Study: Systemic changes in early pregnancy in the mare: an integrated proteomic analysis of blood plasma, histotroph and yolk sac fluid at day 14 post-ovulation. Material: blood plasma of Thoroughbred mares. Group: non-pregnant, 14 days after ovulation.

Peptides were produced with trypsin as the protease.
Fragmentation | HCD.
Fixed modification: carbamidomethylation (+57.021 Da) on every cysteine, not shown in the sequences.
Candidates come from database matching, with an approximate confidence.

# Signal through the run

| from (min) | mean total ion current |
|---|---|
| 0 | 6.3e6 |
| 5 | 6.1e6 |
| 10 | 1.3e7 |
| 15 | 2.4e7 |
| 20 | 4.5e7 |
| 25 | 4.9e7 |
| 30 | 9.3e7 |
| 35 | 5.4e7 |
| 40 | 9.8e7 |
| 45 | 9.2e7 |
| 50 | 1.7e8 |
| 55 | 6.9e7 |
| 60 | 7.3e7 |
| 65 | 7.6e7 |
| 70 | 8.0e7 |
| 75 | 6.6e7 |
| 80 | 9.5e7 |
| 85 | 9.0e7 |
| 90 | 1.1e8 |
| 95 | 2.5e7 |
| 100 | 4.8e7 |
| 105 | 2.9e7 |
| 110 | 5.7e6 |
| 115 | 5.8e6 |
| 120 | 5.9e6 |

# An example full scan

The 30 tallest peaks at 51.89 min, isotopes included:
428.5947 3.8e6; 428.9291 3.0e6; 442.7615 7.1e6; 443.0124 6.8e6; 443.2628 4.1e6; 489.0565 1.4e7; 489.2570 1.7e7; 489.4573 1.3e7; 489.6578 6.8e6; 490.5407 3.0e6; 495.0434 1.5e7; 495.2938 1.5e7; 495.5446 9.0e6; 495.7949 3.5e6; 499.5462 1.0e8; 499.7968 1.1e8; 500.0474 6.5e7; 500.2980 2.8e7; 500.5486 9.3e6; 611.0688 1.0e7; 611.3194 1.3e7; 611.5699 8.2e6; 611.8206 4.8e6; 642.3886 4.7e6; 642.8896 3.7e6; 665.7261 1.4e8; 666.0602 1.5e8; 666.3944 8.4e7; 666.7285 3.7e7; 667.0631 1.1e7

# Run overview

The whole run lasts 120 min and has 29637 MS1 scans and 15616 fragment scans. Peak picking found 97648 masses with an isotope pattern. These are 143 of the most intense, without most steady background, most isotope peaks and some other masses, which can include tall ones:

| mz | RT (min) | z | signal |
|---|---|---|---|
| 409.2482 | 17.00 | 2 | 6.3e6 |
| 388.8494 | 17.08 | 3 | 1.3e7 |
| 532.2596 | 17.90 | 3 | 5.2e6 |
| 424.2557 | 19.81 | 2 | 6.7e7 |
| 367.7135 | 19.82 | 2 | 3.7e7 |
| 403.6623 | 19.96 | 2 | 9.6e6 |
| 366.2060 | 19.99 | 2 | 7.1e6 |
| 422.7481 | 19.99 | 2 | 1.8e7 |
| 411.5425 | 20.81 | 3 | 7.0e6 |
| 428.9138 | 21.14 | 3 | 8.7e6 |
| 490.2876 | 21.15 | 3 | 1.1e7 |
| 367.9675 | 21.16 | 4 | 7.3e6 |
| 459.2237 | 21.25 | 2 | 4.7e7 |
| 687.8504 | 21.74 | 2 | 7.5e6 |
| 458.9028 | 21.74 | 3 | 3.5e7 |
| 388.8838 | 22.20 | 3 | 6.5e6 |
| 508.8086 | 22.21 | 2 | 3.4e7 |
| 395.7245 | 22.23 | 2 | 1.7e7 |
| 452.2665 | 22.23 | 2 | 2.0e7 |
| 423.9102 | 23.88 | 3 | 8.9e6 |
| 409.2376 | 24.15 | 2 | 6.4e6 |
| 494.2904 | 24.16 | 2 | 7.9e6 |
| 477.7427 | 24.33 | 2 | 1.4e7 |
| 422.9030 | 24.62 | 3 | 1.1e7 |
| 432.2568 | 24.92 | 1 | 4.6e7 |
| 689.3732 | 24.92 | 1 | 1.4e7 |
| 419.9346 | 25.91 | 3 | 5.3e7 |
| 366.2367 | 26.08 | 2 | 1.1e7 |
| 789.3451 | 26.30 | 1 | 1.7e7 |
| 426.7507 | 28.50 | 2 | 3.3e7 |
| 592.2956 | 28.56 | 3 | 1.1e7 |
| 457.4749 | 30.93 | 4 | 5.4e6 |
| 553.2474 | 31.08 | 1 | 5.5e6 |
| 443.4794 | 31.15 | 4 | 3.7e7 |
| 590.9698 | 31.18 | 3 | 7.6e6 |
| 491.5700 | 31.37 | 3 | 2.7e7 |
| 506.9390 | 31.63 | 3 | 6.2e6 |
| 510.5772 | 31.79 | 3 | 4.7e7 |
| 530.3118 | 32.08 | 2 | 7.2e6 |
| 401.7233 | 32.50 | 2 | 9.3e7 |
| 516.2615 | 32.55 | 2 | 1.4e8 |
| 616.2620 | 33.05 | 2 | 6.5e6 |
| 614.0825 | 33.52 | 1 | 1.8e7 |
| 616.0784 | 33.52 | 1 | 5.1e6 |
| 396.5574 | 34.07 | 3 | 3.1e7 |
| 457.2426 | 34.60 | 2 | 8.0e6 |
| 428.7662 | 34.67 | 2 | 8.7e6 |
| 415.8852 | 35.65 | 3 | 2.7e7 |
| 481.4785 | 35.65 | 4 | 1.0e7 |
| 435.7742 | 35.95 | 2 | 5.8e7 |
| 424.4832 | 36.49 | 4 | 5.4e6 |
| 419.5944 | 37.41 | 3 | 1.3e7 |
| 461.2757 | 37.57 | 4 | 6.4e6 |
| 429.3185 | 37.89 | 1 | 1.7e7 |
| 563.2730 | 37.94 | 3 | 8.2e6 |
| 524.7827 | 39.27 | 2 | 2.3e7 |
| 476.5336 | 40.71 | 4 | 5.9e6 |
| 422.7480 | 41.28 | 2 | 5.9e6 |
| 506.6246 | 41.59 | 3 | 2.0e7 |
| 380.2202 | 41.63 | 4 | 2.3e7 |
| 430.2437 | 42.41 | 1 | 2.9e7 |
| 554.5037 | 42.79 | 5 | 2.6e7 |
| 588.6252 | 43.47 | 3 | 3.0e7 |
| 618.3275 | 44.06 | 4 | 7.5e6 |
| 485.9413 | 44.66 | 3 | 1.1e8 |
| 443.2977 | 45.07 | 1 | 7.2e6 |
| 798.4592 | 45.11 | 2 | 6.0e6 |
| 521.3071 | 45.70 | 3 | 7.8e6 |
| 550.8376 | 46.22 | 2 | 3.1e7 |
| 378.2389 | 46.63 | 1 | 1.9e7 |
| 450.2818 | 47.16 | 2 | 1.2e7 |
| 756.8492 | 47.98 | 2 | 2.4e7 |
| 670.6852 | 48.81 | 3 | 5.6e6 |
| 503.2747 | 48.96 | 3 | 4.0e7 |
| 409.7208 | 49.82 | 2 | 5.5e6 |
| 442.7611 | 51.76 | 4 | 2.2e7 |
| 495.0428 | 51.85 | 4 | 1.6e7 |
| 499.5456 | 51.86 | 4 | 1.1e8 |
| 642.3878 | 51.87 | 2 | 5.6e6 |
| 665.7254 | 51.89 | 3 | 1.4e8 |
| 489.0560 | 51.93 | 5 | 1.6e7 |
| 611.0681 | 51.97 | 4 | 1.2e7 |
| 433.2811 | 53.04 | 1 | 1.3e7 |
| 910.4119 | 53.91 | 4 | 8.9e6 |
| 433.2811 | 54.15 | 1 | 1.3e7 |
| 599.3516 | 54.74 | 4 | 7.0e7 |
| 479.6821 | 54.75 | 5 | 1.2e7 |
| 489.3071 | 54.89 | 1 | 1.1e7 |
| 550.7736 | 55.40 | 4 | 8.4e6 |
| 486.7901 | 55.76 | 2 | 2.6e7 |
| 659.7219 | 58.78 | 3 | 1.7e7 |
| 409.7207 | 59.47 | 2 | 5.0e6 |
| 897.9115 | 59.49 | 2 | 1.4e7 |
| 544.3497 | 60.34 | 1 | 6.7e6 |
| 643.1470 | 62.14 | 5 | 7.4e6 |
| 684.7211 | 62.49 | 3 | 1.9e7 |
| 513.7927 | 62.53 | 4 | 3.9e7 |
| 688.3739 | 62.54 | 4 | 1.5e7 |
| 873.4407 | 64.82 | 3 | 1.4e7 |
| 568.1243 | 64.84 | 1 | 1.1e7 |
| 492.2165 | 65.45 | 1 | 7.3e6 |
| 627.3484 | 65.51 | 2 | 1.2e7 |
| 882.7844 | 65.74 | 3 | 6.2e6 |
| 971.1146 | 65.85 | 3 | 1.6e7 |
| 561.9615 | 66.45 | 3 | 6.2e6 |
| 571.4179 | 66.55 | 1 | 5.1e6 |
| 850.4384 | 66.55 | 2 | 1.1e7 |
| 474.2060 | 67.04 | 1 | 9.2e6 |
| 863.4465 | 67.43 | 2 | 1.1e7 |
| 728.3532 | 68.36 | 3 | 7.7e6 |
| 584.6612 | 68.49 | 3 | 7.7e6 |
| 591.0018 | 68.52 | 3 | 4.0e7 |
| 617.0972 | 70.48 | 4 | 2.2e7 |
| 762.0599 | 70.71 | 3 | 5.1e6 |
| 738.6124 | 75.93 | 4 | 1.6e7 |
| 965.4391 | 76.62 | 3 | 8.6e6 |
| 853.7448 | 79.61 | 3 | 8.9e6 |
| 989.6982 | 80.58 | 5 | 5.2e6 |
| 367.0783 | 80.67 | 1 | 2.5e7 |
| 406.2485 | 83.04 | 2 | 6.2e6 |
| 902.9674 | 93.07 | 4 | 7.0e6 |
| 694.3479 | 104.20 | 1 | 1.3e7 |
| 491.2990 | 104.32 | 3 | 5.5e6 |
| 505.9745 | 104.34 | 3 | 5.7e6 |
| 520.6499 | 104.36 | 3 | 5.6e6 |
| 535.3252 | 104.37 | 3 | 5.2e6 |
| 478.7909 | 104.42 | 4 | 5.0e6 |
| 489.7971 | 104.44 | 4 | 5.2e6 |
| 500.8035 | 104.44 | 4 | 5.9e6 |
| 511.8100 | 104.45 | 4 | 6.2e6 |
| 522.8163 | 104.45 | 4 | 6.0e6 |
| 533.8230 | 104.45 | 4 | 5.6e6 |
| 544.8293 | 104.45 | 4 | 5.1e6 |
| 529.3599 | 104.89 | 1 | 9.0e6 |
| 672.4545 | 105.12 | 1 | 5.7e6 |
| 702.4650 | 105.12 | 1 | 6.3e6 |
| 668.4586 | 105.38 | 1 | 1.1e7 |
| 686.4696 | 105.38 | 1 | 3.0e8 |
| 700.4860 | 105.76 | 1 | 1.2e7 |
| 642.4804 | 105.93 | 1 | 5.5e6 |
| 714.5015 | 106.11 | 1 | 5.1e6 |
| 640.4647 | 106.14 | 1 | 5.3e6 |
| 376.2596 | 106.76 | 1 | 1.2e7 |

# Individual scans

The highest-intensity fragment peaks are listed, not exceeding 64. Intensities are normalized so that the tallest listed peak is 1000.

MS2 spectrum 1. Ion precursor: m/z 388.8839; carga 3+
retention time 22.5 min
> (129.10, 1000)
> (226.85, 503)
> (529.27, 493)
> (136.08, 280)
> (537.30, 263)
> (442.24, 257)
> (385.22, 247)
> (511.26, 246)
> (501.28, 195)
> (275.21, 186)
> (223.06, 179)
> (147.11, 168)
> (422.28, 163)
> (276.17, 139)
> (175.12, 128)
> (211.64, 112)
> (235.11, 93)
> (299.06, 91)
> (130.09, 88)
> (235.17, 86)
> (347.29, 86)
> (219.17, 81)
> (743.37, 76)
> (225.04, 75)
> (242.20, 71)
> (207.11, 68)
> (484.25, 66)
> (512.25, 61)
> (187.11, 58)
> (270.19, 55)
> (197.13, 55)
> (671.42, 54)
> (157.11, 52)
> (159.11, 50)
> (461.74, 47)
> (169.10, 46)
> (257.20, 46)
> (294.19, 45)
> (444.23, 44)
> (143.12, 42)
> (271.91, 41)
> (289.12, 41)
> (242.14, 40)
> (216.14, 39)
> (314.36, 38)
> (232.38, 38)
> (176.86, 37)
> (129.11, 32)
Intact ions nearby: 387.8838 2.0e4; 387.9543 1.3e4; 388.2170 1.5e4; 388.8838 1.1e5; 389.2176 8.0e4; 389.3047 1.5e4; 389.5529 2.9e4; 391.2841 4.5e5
Peptide call: RLDGSVDFKK [confident]
Annotated peaks: 129.10: y(1)-H2O, 129.11: a(1), 130.09: y(1)-NH3, 147.11: y(1), 211.64: y(3)++, 242.20: a(2), 257.20: y(2)-H2O, 270.19: b(2), 275.21: y(2), 385.22: b(3), 422.28: y(3), 442.24: b(4), 501.28: a(5), 511.26: b(5)-H2O, 512.25: b(5)-NH3, 529.27: b(5), 537.30: y(4), 743.37: b(7)

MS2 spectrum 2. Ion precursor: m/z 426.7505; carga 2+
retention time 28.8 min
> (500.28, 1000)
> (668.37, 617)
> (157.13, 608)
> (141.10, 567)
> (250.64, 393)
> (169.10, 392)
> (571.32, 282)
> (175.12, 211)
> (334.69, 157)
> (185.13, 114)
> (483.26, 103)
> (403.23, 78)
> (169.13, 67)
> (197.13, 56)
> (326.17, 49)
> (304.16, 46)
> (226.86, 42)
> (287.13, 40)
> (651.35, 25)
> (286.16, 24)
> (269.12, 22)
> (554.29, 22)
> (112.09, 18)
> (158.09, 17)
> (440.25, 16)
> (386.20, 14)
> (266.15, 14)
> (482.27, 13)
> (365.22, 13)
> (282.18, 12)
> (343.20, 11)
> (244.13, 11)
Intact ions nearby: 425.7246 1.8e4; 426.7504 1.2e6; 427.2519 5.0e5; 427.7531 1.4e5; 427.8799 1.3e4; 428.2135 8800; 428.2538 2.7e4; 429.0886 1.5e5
Peptide call: ALPAPVER [confident]
Annotated peaks: 112.09: immonium R-NH3, 141.10: int PA-CO, 157.13: a(2), 158.09: y(1)-NH3, 169.10: int PA, 169.13: int PV-CO, 175.12: y(1), 185.13: b(2), 197.13: int PV, 250.64: y(4)++, 266.15: int PAP, 282.18: b(3), 286.16: y(5)++, 287.13: y(2)-NH3, 304.16: y(2), 326.17: int PVE, 334.69: y(6)++, 365.22: int PAPV, 386.20: y(3)-NH3, 403.23: y(3), 482.27: y(4)-H2O, 483.26: y(4)-NH3, 500.28: y(4), 554.29: y(5)-NH3, 571.32: y(5), 651.35: y(6)-NH3, 668.37: y(6)

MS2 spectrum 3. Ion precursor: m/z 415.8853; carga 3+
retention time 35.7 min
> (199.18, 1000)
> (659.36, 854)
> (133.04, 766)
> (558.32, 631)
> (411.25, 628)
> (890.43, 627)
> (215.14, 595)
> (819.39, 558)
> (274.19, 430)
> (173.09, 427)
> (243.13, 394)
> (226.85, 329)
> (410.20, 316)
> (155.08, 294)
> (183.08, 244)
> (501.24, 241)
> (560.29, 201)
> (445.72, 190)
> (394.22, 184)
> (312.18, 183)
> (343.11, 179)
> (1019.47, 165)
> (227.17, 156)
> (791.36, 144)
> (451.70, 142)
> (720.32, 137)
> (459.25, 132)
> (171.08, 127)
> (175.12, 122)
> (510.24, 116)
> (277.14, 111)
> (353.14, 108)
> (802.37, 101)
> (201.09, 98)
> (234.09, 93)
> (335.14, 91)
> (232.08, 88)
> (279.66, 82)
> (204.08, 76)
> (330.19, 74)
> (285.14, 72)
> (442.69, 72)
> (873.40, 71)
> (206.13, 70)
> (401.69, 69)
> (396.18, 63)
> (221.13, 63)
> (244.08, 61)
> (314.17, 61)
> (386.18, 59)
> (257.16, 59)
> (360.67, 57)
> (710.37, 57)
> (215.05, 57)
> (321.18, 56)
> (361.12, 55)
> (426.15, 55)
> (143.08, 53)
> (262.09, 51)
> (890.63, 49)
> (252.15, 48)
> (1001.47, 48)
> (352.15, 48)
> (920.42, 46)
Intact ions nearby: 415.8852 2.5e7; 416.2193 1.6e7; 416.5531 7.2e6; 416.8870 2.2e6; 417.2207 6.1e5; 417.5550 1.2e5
Peptide call: LLEACTFHRV [confident]
Annotated peaks: 133.04: immonium C(cam), 173.09: int EA-CO, 183.08: int EA-H2O, 199.18: a(2), 201.09: int EA, 204.08: int AC-CO, 206.13: y(3)++, 215.14: int LE-CO, 227.17: b(2), 232.08: int AC, 234.09: int CT-CO, 243.13: int LE, 244.08: int CT-H2O, 257.16: y(2)-NH3, 262.09: int CT, 274.19: y(2), 279.66: y(4)++, 285.14: int FH, 314.17: int LEA, 321.18: y(5)-H2O++, 330.19: y(5)++, 343.11: int EAC-H2O, 361.12: int EAC, 386.18: int TFH, 394.22: y(3)-NH3, 401.69: y(6)-NH3++, 410.20: y(6)++, 411.25: y(3), 445.72: y(7)++, 501.24: y(8)-H2O++, 510.24: y(8)++, 558.32: y(4), 659.36: y(5), 802.37: y(6)-NH3, 819.39: y(6), 873.40: y(7)-NH3, 890.43: y(7), 1001.47: y(8)-H2O, 1019.47: y(8)

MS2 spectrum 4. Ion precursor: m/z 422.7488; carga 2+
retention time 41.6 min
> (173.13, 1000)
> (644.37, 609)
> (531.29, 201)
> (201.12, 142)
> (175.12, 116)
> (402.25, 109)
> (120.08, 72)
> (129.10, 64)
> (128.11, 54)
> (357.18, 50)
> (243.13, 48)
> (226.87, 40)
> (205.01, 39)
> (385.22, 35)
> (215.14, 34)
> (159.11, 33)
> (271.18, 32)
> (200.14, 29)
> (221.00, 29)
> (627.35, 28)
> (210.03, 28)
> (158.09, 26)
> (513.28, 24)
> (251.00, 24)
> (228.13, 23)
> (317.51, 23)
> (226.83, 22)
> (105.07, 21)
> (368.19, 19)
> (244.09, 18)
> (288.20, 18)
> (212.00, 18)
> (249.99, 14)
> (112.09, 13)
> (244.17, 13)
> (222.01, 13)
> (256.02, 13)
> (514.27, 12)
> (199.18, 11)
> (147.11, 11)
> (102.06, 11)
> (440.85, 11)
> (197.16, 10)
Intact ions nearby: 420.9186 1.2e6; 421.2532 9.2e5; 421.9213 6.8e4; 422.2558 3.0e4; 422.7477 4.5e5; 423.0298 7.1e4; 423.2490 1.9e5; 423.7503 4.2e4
Peptide call: SILENLR [confident]
Annotated peaks: 102.06: immonium E, 112.09: immonium R-NH3, 158.09: y(1)-NH3, 173.13: a(2), 175.12: y(1), 200.14: int NL-CO, 201.12: b(2), 215.14: int LE-CO, 228.13: int NL, 243.13: int LE, 244.09: int EN, 271.18: y(2)-NH3, 288.20: y(2), 357.18: int LEN, 385.22: y(3)-NH3, 402.25: y(3), 513.28: y(4)-H2O, 531.29: y(4), 627.35: y(5)-NH3, 644.37: y(5)

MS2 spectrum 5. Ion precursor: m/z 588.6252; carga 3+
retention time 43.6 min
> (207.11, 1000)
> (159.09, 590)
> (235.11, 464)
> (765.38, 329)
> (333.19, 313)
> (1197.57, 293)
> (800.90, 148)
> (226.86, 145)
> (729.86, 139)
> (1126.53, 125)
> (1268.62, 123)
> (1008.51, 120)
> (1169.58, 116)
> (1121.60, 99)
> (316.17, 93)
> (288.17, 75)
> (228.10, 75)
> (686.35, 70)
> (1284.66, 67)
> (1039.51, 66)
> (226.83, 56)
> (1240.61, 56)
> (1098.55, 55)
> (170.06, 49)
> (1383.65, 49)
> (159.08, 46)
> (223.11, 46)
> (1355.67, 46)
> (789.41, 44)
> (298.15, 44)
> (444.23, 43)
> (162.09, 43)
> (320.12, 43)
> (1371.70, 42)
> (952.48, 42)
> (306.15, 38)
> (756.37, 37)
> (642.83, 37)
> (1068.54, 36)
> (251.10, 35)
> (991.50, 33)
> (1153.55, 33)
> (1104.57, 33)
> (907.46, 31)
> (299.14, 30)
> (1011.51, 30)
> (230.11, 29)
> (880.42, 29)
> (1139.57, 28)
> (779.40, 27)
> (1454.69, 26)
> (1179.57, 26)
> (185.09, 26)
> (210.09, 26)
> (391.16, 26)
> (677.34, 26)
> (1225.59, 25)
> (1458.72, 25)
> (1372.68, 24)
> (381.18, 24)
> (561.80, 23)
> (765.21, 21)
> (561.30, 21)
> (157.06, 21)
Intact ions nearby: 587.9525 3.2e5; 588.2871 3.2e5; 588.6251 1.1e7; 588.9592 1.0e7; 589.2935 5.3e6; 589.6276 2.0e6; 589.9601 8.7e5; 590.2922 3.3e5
Peptide call: YAASSYLTRTSTEWK [confident]
Annotated peaks: 159.08: int AS, 159.09: immonium W, 207.11: a(2), 223.11: y(3)-NH3++, 230.11: int AAS, 235.11: b(2), 251.10: int SY, 306.15: b(3), 316.17: y(2)-NH3, 333.19: y(2), 444.23: y(3)-H2O, 561.30: y(9)++, 561.80: y(9)++ iso1, 642.83: y(10)++, 677.34: y(11)-H2O++, 686.35: y(11)++, 729.86: y(12)++, 756.37: y(13)-H2O++, 765.38: y(13)++, 800.90: y(14)++, 907.46: y(7), 1008.51: y(8), 1104.57: y(9)-NH3, 1121.60: y(9), 1284.66: y(10), 1371.70: y(11), 1458.72: y(12)

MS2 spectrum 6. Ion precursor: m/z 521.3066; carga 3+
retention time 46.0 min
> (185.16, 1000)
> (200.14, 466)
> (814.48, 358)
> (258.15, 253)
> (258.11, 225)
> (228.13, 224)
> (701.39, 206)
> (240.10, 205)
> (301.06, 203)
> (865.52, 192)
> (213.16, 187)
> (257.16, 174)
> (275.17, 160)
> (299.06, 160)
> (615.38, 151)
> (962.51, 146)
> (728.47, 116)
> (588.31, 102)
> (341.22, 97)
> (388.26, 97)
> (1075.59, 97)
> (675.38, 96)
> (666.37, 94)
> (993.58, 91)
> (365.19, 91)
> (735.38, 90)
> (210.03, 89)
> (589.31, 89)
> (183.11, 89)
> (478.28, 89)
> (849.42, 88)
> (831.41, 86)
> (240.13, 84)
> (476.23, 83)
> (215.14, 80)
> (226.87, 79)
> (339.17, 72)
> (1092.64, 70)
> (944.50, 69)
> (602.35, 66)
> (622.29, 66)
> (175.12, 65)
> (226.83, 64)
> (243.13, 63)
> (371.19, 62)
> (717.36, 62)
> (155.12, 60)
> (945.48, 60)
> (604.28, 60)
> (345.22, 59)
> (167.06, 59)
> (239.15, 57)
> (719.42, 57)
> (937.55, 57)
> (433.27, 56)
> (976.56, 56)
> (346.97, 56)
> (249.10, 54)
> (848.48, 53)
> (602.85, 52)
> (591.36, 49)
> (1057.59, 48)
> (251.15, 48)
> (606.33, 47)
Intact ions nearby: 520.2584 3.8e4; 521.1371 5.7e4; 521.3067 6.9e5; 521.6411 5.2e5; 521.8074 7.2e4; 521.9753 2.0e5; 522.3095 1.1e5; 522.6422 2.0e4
Peptide call: VIEQVQHINLLQK [confident]
Annotated peaks: 185.16: a(2), 213.16: b(2), 257.16: y(2)-H2O, 258.15: y(2)-NH3, 275.17: y(2), 341.22: int INL, 365.19: int VQH, 388.26: y(3), 433.27: y(7)++, 478.28: int VQHI, 602.35: y(10)-NH3++, 615.38: y(5), 666.37: y(11)-H2O++, 675.38: y(11)++, 728.47: y(6), 865.52: y(7), 976.56: y(8)-NH3, 993.58: y(8), 1092.64: y(9)

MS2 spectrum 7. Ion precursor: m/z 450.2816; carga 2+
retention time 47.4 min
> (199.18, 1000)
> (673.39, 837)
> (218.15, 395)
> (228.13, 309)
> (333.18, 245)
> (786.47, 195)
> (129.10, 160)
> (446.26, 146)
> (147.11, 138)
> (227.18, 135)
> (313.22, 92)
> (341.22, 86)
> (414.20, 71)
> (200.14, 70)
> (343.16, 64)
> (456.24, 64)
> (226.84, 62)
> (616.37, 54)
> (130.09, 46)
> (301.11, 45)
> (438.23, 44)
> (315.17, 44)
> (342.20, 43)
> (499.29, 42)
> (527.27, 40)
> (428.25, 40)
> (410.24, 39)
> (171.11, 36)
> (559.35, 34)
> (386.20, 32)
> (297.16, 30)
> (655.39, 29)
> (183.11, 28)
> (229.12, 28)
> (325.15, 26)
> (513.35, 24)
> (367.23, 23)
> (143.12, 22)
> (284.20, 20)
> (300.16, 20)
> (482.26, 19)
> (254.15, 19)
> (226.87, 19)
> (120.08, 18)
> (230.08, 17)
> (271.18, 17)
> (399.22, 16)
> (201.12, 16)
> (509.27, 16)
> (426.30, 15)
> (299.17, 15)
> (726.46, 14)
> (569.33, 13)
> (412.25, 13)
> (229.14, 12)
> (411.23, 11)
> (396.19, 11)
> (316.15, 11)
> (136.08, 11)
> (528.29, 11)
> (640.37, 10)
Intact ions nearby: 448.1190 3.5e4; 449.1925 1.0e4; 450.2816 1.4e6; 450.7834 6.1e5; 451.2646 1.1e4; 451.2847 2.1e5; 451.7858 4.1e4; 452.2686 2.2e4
Peptide call: IIGGLLDAK [confident]
Annotated peaks: 129.10: y(1)-H2O, 130.09: y(1)-NH3, 143.12: int IG-CO, 147.11: y(1), 171.11: int IG, 199.18: a(2), 200.14: y(2)-H2O, 201.12: y(2)-NH3, 218.15: y(2), 227.18: b(2), 228.13: int IGG, 229.12: int LD, 284.20: b(3), 300.16: int LDA, 313.22: a(4), 315.17: y(3)-H2O, 316.15: y(3)-NH3, 333.18: y(3), 341.22: b(4), 342.20: int LLD, 399.22: int GLLD, 428.25: y(4)-H2O, 446.26: y(4), 559.35: y(5), 616.37: y(6), 673.39: y(7), 786.47: y(8)

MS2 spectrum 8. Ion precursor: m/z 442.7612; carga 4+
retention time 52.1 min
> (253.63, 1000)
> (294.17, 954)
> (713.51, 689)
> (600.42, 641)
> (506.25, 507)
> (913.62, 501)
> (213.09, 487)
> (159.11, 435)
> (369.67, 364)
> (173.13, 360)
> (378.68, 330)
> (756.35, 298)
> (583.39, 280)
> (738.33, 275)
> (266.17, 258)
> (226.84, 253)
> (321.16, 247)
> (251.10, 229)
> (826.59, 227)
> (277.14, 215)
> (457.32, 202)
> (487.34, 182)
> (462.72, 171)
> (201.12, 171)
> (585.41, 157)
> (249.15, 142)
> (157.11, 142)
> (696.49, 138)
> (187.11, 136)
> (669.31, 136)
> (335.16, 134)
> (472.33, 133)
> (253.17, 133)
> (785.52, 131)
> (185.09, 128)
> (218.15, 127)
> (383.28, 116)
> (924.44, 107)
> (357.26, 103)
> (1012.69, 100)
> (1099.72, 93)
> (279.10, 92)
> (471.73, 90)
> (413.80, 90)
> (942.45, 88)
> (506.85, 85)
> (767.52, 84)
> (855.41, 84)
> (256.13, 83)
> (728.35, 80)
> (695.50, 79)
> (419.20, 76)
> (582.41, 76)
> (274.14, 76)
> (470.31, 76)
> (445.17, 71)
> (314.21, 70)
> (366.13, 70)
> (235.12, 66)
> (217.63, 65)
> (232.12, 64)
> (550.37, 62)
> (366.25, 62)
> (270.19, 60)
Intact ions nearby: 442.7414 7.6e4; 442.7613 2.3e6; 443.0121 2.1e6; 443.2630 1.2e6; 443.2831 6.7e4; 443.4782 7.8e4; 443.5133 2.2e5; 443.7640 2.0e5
Peptide call: RHPDYSVSLLLRIAK [confident]
Annotated peaks: 185.09: int PD-CO, 187.11: b(3)-H2O++, 201.12: y(2)-NH3, 213.09: int PD, 218.15: y(2), 235.12: int HP, 251.10: int YS, 253.63: b(4)++, 256.13: int SVS-H2O, 266.17: a(2), 270.19: int LR, 274.14: int SVS, 277.14: b(2)-NH3, 279.10: int DY, 294.17: b(2), 314.21: y(3)-NH3, 335.16: b(5)++, 357.26: y(6)++, 366.13: int DYS, 369.67: b(6)-H2O++, 378.68: b(6)++, 383.28: int LLR, 413.80: y(7)++, 419.20: b(7)-H2O++, 457.32: y(8)++, 462.72: b(8)-H2O++, 470.31: y(4)-NH3, 471.73: b(8)++, 487.34: y(4), 506.25: b(4), 506.85: y(9)++, 550.37: y(10)++, 583.39: y(5)-NH3, 600.42: y(5), 669.31: b(5), 713.51: y(6), 728.35: a(6), 738.33: b(6)-H2O, 756.35: b(6), 826.59: y(7), 855.41: b(7), 913.62: y(8), 924.44: b(8)-H2O, 942.45: b(8), 1012.69: y(9), 1099.72: y(10)

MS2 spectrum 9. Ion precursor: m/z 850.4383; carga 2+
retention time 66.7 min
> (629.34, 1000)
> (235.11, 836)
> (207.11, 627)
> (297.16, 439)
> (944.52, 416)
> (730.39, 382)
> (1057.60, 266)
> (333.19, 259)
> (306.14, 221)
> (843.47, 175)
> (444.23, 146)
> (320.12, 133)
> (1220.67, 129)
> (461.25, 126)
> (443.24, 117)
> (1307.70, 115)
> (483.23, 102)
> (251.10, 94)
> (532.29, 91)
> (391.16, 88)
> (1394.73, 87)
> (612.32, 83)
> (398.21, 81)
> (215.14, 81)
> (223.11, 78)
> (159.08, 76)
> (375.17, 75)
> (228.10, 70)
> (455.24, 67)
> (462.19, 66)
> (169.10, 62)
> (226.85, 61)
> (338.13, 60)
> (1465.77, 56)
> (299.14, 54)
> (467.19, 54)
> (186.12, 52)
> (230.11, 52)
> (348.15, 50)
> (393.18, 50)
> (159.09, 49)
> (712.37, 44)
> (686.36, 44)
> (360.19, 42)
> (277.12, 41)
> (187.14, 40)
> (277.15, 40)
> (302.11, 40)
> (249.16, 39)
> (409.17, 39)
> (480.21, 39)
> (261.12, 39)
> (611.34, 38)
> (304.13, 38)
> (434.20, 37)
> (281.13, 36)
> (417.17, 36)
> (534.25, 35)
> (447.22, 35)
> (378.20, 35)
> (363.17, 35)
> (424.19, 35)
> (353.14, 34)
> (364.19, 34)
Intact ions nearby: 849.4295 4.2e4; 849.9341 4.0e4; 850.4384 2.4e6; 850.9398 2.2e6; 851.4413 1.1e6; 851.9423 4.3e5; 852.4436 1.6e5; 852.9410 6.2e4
Peptide call: YAASSYLTLTPAQWK [confident]
Annotated peaks: 159.08: int AS, 159.09: immonium W, 169.10: int PA, 187.14: int LT-CO, 207.11: a(2), 215.14: int LT, 223.11: int SY-CO, 230.11: int AAS, 235.11: b(2), 249.16: int YL-CO, 251.10: int SY, 277.15: int YL, 297.16: int PAQ, 306.14: b(3), 320.12: int SSY-H2O, 333.19: y(2), 338.13: int SSY, 360.19: int YLT-H2O, 375.17: b(4)-H2O, 378.20: int YLT, 393.18: b(4), 409.17: int ASSY, 443.24: y(3)-H2O, 461.25: y(3), 480.21: b(5), 483.23: int PAQW, 532.29: y(4), 612.32: y(5)-NH3, 629.34: y(5), 712.37: y(6)-H2O, 730.39: y(6), 843.47: y(7), 944.52: y(8), 1057.60: y(9), 1220.67: y(10), 1307.70: y(11), 1394.73: y(12), 1465.77: y(13)

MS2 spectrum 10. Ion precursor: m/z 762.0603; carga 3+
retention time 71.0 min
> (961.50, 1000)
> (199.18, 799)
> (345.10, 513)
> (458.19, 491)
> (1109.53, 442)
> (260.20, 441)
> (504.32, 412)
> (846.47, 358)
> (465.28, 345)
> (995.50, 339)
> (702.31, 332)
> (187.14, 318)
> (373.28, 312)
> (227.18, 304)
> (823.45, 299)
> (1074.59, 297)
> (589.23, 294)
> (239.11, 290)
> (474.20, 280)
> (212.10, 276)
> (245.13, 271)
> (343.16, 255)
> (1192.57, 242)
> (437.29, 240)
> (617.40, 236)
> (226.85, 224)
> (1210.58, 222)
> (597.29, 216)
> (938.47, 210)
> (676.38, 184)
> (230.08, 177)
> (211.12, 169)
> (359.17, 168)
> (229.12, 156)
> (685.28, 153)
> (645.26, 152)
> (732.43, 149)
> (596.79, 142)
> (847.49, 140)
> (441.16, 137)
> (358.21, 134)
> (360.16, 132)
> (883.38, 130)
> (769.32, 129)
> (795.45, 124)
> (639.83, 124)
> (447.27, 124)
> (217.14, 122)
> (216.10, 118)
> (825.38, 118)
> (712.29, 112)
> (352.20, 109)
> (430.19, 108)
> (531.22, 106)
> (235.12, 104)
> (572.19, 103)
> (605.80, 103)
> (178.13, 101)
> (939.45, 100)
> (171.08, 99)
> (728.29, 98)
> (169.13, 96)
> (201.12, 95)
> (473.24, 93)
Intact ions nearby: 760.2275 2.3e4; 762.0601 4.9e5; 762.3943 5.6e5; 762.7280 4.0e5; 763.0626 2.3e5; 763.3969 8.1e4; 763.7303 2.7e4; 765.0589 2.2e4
Peptide call: IITHPNFN[+0.9840]GNTLDNDIMLIK [confident]
Annotated peaks: 187.14: y(3)++, 199.18: a(2), 201.12: int LD-CO, 211.12: int TH-CO, 212.10: int PN, 216.10: int NT, 217.14: int IM-CO, 227.18: b(2), 229.12: int LD, 230.08: int DN, 235.12: int HP, 239.11: int TH, 245.13: int IM, 260.20: y(2), 343.16: int LDN, 345.10: int DND, 352.20: int ITH, 358.21: int IML, 359.17: int PNF, 360.16: int DIM, 373.28: y(3), 437.29: a(4), 447.27: b(4)-H2O, 458.19: int LDND, 465.28: b(4), 473.24: int DIML, 474.20: int PNFN[+0.9840], 504.32: y(4), 531.22: int PNFN[+0.9840]G, 596.79: b(11)-H2O++, 597.29: b(11)-NH3++, 605.80: b(11)++, 617.40: y(5), 645.26: int PNFN[+0.9840]GN, 676.38: b(6), 732.43: y(6), 795.45: a(7), 823.45: b(7), 825.38: b(15)-H2O++, 846.47: y(7), 938.47: b(8), 961.50: y(8), 995.50: b(9), 1074.59: y(9), 1109.53: b(10), 1192.57: b(11)-H2O, 1210.58: b(11)

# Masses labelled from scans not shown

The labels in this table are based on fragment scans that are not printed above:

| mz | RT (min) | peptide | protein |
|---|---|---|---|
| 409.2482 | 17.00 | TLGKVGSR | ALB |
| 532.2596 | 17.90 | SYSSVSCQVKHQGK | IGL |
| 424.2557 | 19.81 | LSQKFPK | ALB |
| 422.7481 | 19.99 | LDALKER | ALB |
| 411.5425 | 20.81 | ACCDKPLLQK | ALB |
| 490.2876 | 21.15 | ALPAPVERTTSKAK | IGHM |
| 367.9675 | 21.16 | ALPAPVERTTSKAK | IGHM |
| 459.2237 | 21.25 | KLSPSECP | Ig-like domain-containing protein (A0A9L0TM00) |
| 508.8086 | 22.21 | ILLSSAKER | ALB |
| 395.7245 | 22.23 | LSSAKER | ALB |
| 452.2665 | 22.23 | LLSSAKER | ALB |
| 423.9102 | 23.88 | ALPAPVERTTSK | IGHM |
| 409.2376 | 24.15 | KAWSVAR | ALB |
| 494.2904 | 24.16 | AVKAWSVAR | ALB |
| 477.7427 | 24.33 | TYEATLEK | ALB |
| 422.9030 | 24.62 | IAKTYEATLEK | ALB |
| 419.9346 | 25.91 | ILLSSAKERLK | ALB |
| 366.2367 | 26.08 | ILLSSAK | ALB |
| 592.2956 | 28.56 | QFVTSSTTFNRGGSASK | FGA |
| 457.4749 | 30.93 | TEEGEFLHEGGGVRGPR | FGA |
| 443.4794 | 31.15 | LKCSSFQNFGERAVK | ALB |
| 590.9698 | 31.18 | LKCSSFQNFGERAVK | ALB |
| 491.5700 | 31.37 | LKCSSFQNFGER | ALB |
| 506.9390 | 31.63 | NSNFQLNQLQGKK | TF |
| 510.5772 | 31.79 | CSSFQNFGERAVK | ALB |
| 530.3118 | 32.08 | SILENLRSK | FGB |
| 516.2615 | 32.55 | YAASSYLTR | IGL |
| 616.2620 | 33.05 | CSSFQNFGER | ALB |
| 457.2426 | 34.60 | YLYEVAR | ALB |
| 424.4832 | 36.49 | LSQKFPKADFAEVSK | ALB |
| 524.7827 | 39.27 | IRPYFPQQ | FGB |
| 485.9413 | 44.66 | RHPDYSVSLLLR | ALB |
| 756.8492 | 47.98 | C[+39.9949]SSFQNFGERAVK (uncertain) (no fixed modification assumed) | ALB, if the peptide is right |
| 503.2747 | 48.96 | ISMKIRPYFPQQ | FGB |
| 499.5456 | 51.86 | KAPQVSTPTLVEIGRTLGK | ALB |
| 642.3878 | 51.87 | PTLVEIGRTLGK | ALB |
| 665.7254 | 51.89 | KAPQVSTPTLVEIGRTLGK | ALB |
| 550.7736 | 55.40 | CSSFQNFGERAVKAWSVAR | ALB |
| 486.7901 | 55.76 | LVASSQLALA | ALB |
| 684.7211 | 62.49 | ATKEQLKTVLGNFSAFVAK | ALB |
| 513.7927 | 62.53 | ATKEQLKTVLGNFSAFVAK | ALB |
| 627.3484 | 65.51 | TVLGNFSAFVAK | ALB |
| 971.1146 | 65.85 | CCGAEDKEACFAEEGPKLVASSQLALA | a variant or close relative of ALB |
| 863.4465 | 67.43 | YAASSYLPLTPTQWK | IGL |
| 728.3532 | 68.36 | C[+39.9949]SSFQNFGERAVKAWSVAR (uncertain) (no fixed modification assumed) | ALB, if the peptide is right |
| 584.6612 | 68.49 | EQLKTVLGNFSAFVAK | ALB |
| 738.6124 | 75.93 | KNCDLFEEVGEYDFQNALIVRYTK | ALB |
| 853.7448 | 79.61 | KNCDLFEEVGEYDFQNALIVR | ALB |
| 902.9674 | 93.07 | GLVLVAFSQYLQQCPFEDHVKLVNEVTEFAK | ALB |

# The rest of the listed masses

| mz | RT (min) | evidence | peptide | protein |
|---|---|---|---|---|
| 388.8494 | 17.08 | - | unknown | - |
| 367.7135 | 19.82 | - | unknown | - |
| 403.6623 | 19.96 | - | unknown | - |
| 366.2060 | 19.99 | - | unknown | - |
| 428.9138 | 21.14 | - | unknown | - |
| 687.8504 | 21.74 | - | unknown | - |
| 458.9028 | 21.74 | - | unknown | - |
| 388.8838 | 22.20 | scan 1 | RLDGSVDFKK | FGG |
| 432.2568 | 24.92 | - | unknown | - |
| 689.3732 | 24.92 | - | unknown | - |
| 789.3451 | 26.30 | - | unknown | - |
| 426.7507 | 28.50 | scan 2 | ALPAPVER | IGHM |
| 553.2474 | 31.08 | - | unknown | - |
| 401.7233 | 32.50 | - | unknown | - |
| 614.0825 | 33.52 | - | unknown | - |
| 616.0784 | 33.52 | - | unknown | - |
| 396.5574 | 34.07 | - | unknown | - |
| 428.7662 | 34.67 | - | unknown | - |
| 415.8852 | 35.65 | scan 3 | LLEACTFHRV | TF |
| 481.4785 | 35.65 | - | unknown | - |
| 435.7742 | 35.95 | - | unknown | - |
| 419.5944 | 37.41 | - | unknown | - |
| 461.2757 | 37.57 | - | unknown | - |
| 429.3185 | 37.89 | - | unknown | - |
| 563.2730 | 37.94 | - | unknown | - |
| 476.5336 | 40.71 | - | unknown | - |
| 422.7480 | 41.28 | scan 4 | SILENLR | FGB |
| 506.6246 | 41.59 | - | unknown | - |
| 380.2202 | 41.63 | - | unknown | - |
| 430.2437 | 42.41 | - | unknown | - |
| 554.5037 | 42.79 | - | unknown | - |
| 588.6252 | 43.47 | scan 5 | YAASSYLTRTSTEWK | IGL |
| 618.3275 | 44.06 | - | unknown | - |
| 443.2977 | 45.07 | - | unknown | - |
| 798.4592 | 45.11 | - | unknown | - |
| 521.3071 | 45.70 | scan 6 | VIEQVQHINLLQK | FGA |
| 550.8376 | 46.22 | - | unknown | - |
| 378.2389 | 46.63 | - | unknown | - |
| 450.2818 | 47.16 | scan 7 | IIGGLLDAK | Haptoglobin (F6XWM5) |
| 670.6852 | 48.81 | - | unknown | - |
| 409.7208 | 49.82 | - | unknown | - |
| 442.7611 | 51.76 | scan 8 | RHPDYSVSLLLRIAK | ALB |
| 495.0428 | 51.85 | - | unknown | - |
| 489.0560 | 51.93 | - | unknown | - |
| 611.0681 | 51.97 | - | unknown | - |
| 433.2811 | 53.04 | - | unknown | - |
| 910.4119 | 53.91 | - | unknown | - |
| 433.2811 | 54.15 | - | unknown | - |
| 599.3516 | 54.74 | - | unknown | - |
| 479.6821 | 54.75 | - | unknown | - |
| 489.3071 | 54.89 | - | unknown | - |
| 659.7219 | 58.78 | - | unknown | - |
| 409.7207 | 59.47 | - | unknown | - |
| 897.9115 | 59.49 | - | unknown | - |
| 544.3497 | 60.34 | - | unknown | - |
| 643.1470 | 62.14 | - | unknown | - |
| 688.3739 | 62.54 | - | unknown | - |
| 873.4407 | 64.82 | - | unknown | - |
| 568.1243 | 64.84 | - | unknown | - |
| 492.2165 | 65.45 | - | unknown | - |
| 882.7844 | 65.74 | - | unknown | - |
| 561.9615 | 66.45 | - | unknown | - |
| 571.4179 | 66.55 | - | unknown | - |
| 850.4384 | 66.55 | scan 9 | YAASSYLTLTPAQWK | a variant or close relative of IGL |
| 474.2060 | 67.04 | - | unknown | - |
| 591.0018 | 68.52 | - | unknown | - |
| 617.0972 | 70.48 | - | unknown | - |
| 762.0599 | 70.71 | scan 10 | IITHPNFN[+0.9840]GNTLDNDIMLIK | Trypsin (P00761) of Sus scrofa, a contaminant |
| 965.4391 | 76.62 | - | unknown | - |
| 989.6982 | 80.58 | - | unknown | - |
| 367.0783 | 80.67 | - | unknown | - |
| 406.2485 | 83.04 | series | likely an ethoxylated polymer, one of a series with steps of C2H4O | - |
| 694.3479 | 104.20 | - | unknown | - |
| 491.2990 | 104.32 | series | likely an ethoxylated polymer, one of a series with steps of C2H4O | - |
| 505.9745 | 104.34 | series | likely an ethoxylated polymer, one of a series with steps of C2H4O | - |
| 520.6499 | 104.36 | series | likely an ethoxylated polymer, one of a series with steps of C2H4O | - |
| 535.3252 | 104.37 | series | likely an ethoxylated polymer, one of a series with steps of C2H4O | - |
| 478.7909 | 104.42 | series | likely an ethoxylated polymer, one of a series with steps of C2H4O | - |
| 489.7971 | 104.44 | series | likely an ethoxylated polymer, one of a series with steps of C2H4O | - |
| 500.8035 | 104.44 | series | likely an ethoxylated polymer, one of a series with steps of C2H4O | - |
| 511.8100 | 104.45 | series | likely an ethoxylated polymer, one of a series with steps of C2H4O | - |
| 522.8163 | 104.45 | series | likely an ethoxylated polymer, one of a series with steps of C2H4O | - |
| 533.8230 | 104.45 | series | likely an ethoxylated polymer, one of a series with steps of C2H4O | - |
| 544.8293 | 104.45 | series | likely an ethoxylated polymer, one of a series with steps of C2H4O | - |
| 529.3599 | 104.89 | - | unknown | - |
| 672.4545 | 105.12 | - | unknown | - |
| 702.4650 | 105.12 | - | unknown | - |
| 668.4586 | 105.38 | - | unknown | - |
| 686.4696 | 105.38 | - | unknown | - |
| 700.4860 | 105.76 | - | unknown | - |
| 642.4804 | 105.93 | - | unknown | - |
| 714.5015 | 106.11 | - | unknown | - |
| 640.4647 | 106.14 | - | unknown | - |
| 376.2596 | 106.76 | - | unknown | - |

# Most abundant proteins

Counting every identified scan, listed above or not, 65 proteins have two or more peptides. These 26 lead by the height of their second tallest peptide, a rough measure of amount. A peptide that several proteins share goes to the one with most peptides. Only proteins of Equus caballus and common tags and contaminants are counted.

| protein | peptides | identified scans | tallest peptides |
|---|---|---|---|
| Albumin (ALB, P35747) | 136 | 377 | 1.5e8 1.4e8 1.1e8 |
| Immmunoglobulin lambda light chain variable region (IGL, A0A0A1E6K4) | 37 | 68 | 1.4e8 3.4e7 1.5e7 |
| Fibrinogen beta chain (FGB, F6PH38) | 22 | 34 | 4.0e7 2.3e7 9.1e6 |
| Trypsin (P00761, Sus scrofa), a common contaminant | 12 | 41 | 3.3e7 1.8e7 1.6e7 |
| Immunoglobulin heavy constant mu (IGHM, H9GZQ9) | 31 | 39 | 3.3e7 1.1e7 8.9e6 |
| Fibrinogen alpha chain (FGA, A0A3Q2HTG2) | 41 | 77 | 1.1e7 7.8e6 5.4e6 |
| Serotransferrin (TF, P27425) | 54 | 76 | 2.7e7 6.2e6 3.7e6 |
| Ig-like domain-containing protein (A0A9L0TM00) | 2 | 3 | 4.7e7 4.8e6 |
| Fibrinogen gamma chain (FGG, F6W2Y1) | 29 | 47 | 6.5e6 4.1e6 4.1e6 |
| Haptoglobin (LOC100067869, F6XWM5) | 20 | 31 | 1.2e7 3.9e6 1.1e6 |
| Apolipoprotein A-II (APOA2, A0A9L0R4P3) | 8 | 16 | 4.0e6 3.8e6 2.9e6 |
| Immmunoglobulin lambda light chain variable region (IGL, A0A0A1E933) | 15 | 25 | 3.0e7 2.3e6 2.2e6 |
| Alpha-2-macroglobulin (A2M, F6RI47) | 30 | 43 | 3.1e6 1.4e6 1.2e6 |
| Serpin family A member 1 (SERPINA1, A0A5F5PRE7) | 25 | 32 | 1.7e6 1.3e6 1.2e6 |
| Apolipoprotein A-I (APOA1, A0A9L0RR06) | 18 | 23 | 2.3e6 1.3e6 1.3e6 |
| Carboxylic ester hydrolase (LOC100050685, A0A9L0SFT5) | 14 | 18 | 2.1e6 1.3e6 1.2e6 |
| Immunoglobulin heavy constant mu (IGHM, A0A5F5PLA4) | 10 | 12 | 2.4e6 1.2e6 8.0e5 |
| Inter-alpha-trypsin inhibitor heavy chain H1 (ITIH1, A0A9L0S1S1) | 10 | 13 | 2.1e6 1.1e6 4.4e5 |
| Histidine-rich glycoprotein (hrg, A0A915VF08) | 11 | 12 | 1.9e6 1.1e6 5.8e5 |
| Immmunoglobulin lambda light chain variable region (IGL, A0A0A1E487) | 6 | 8 | 1.1e7 1.1e6 1.7e5 |
| Immmunoglobulin lambda light chain variable region (IGL, A0A0A1E4E7) | 4 | 4 | 3.5e6 9.2e5 1.6e5 |
| Alpha-1-B glycoprotein (A1BG, F6VJR6) | 16 | 20 | 2.5e6 8.9e5 8.0e5 |
| Plasminogen (PLG, A0A9L0SQ87) | 12 | 14 | 7.5e5 6.9e5 3.3e5 |
| Prothrombin (F2, F7BFJ1) | 6 | 6 | 8.9e5 6.2e5 1.9e5 |
| Fibronectin (FN1, Q28377) | 14 | 16 | 6.2e5 5.8e5 5.5e5 |
| Antithrombin-III (SERPINC1, A0A9L0S3J2) | 7 | 8 | 5.9e5 5.6e5 2.6e5 |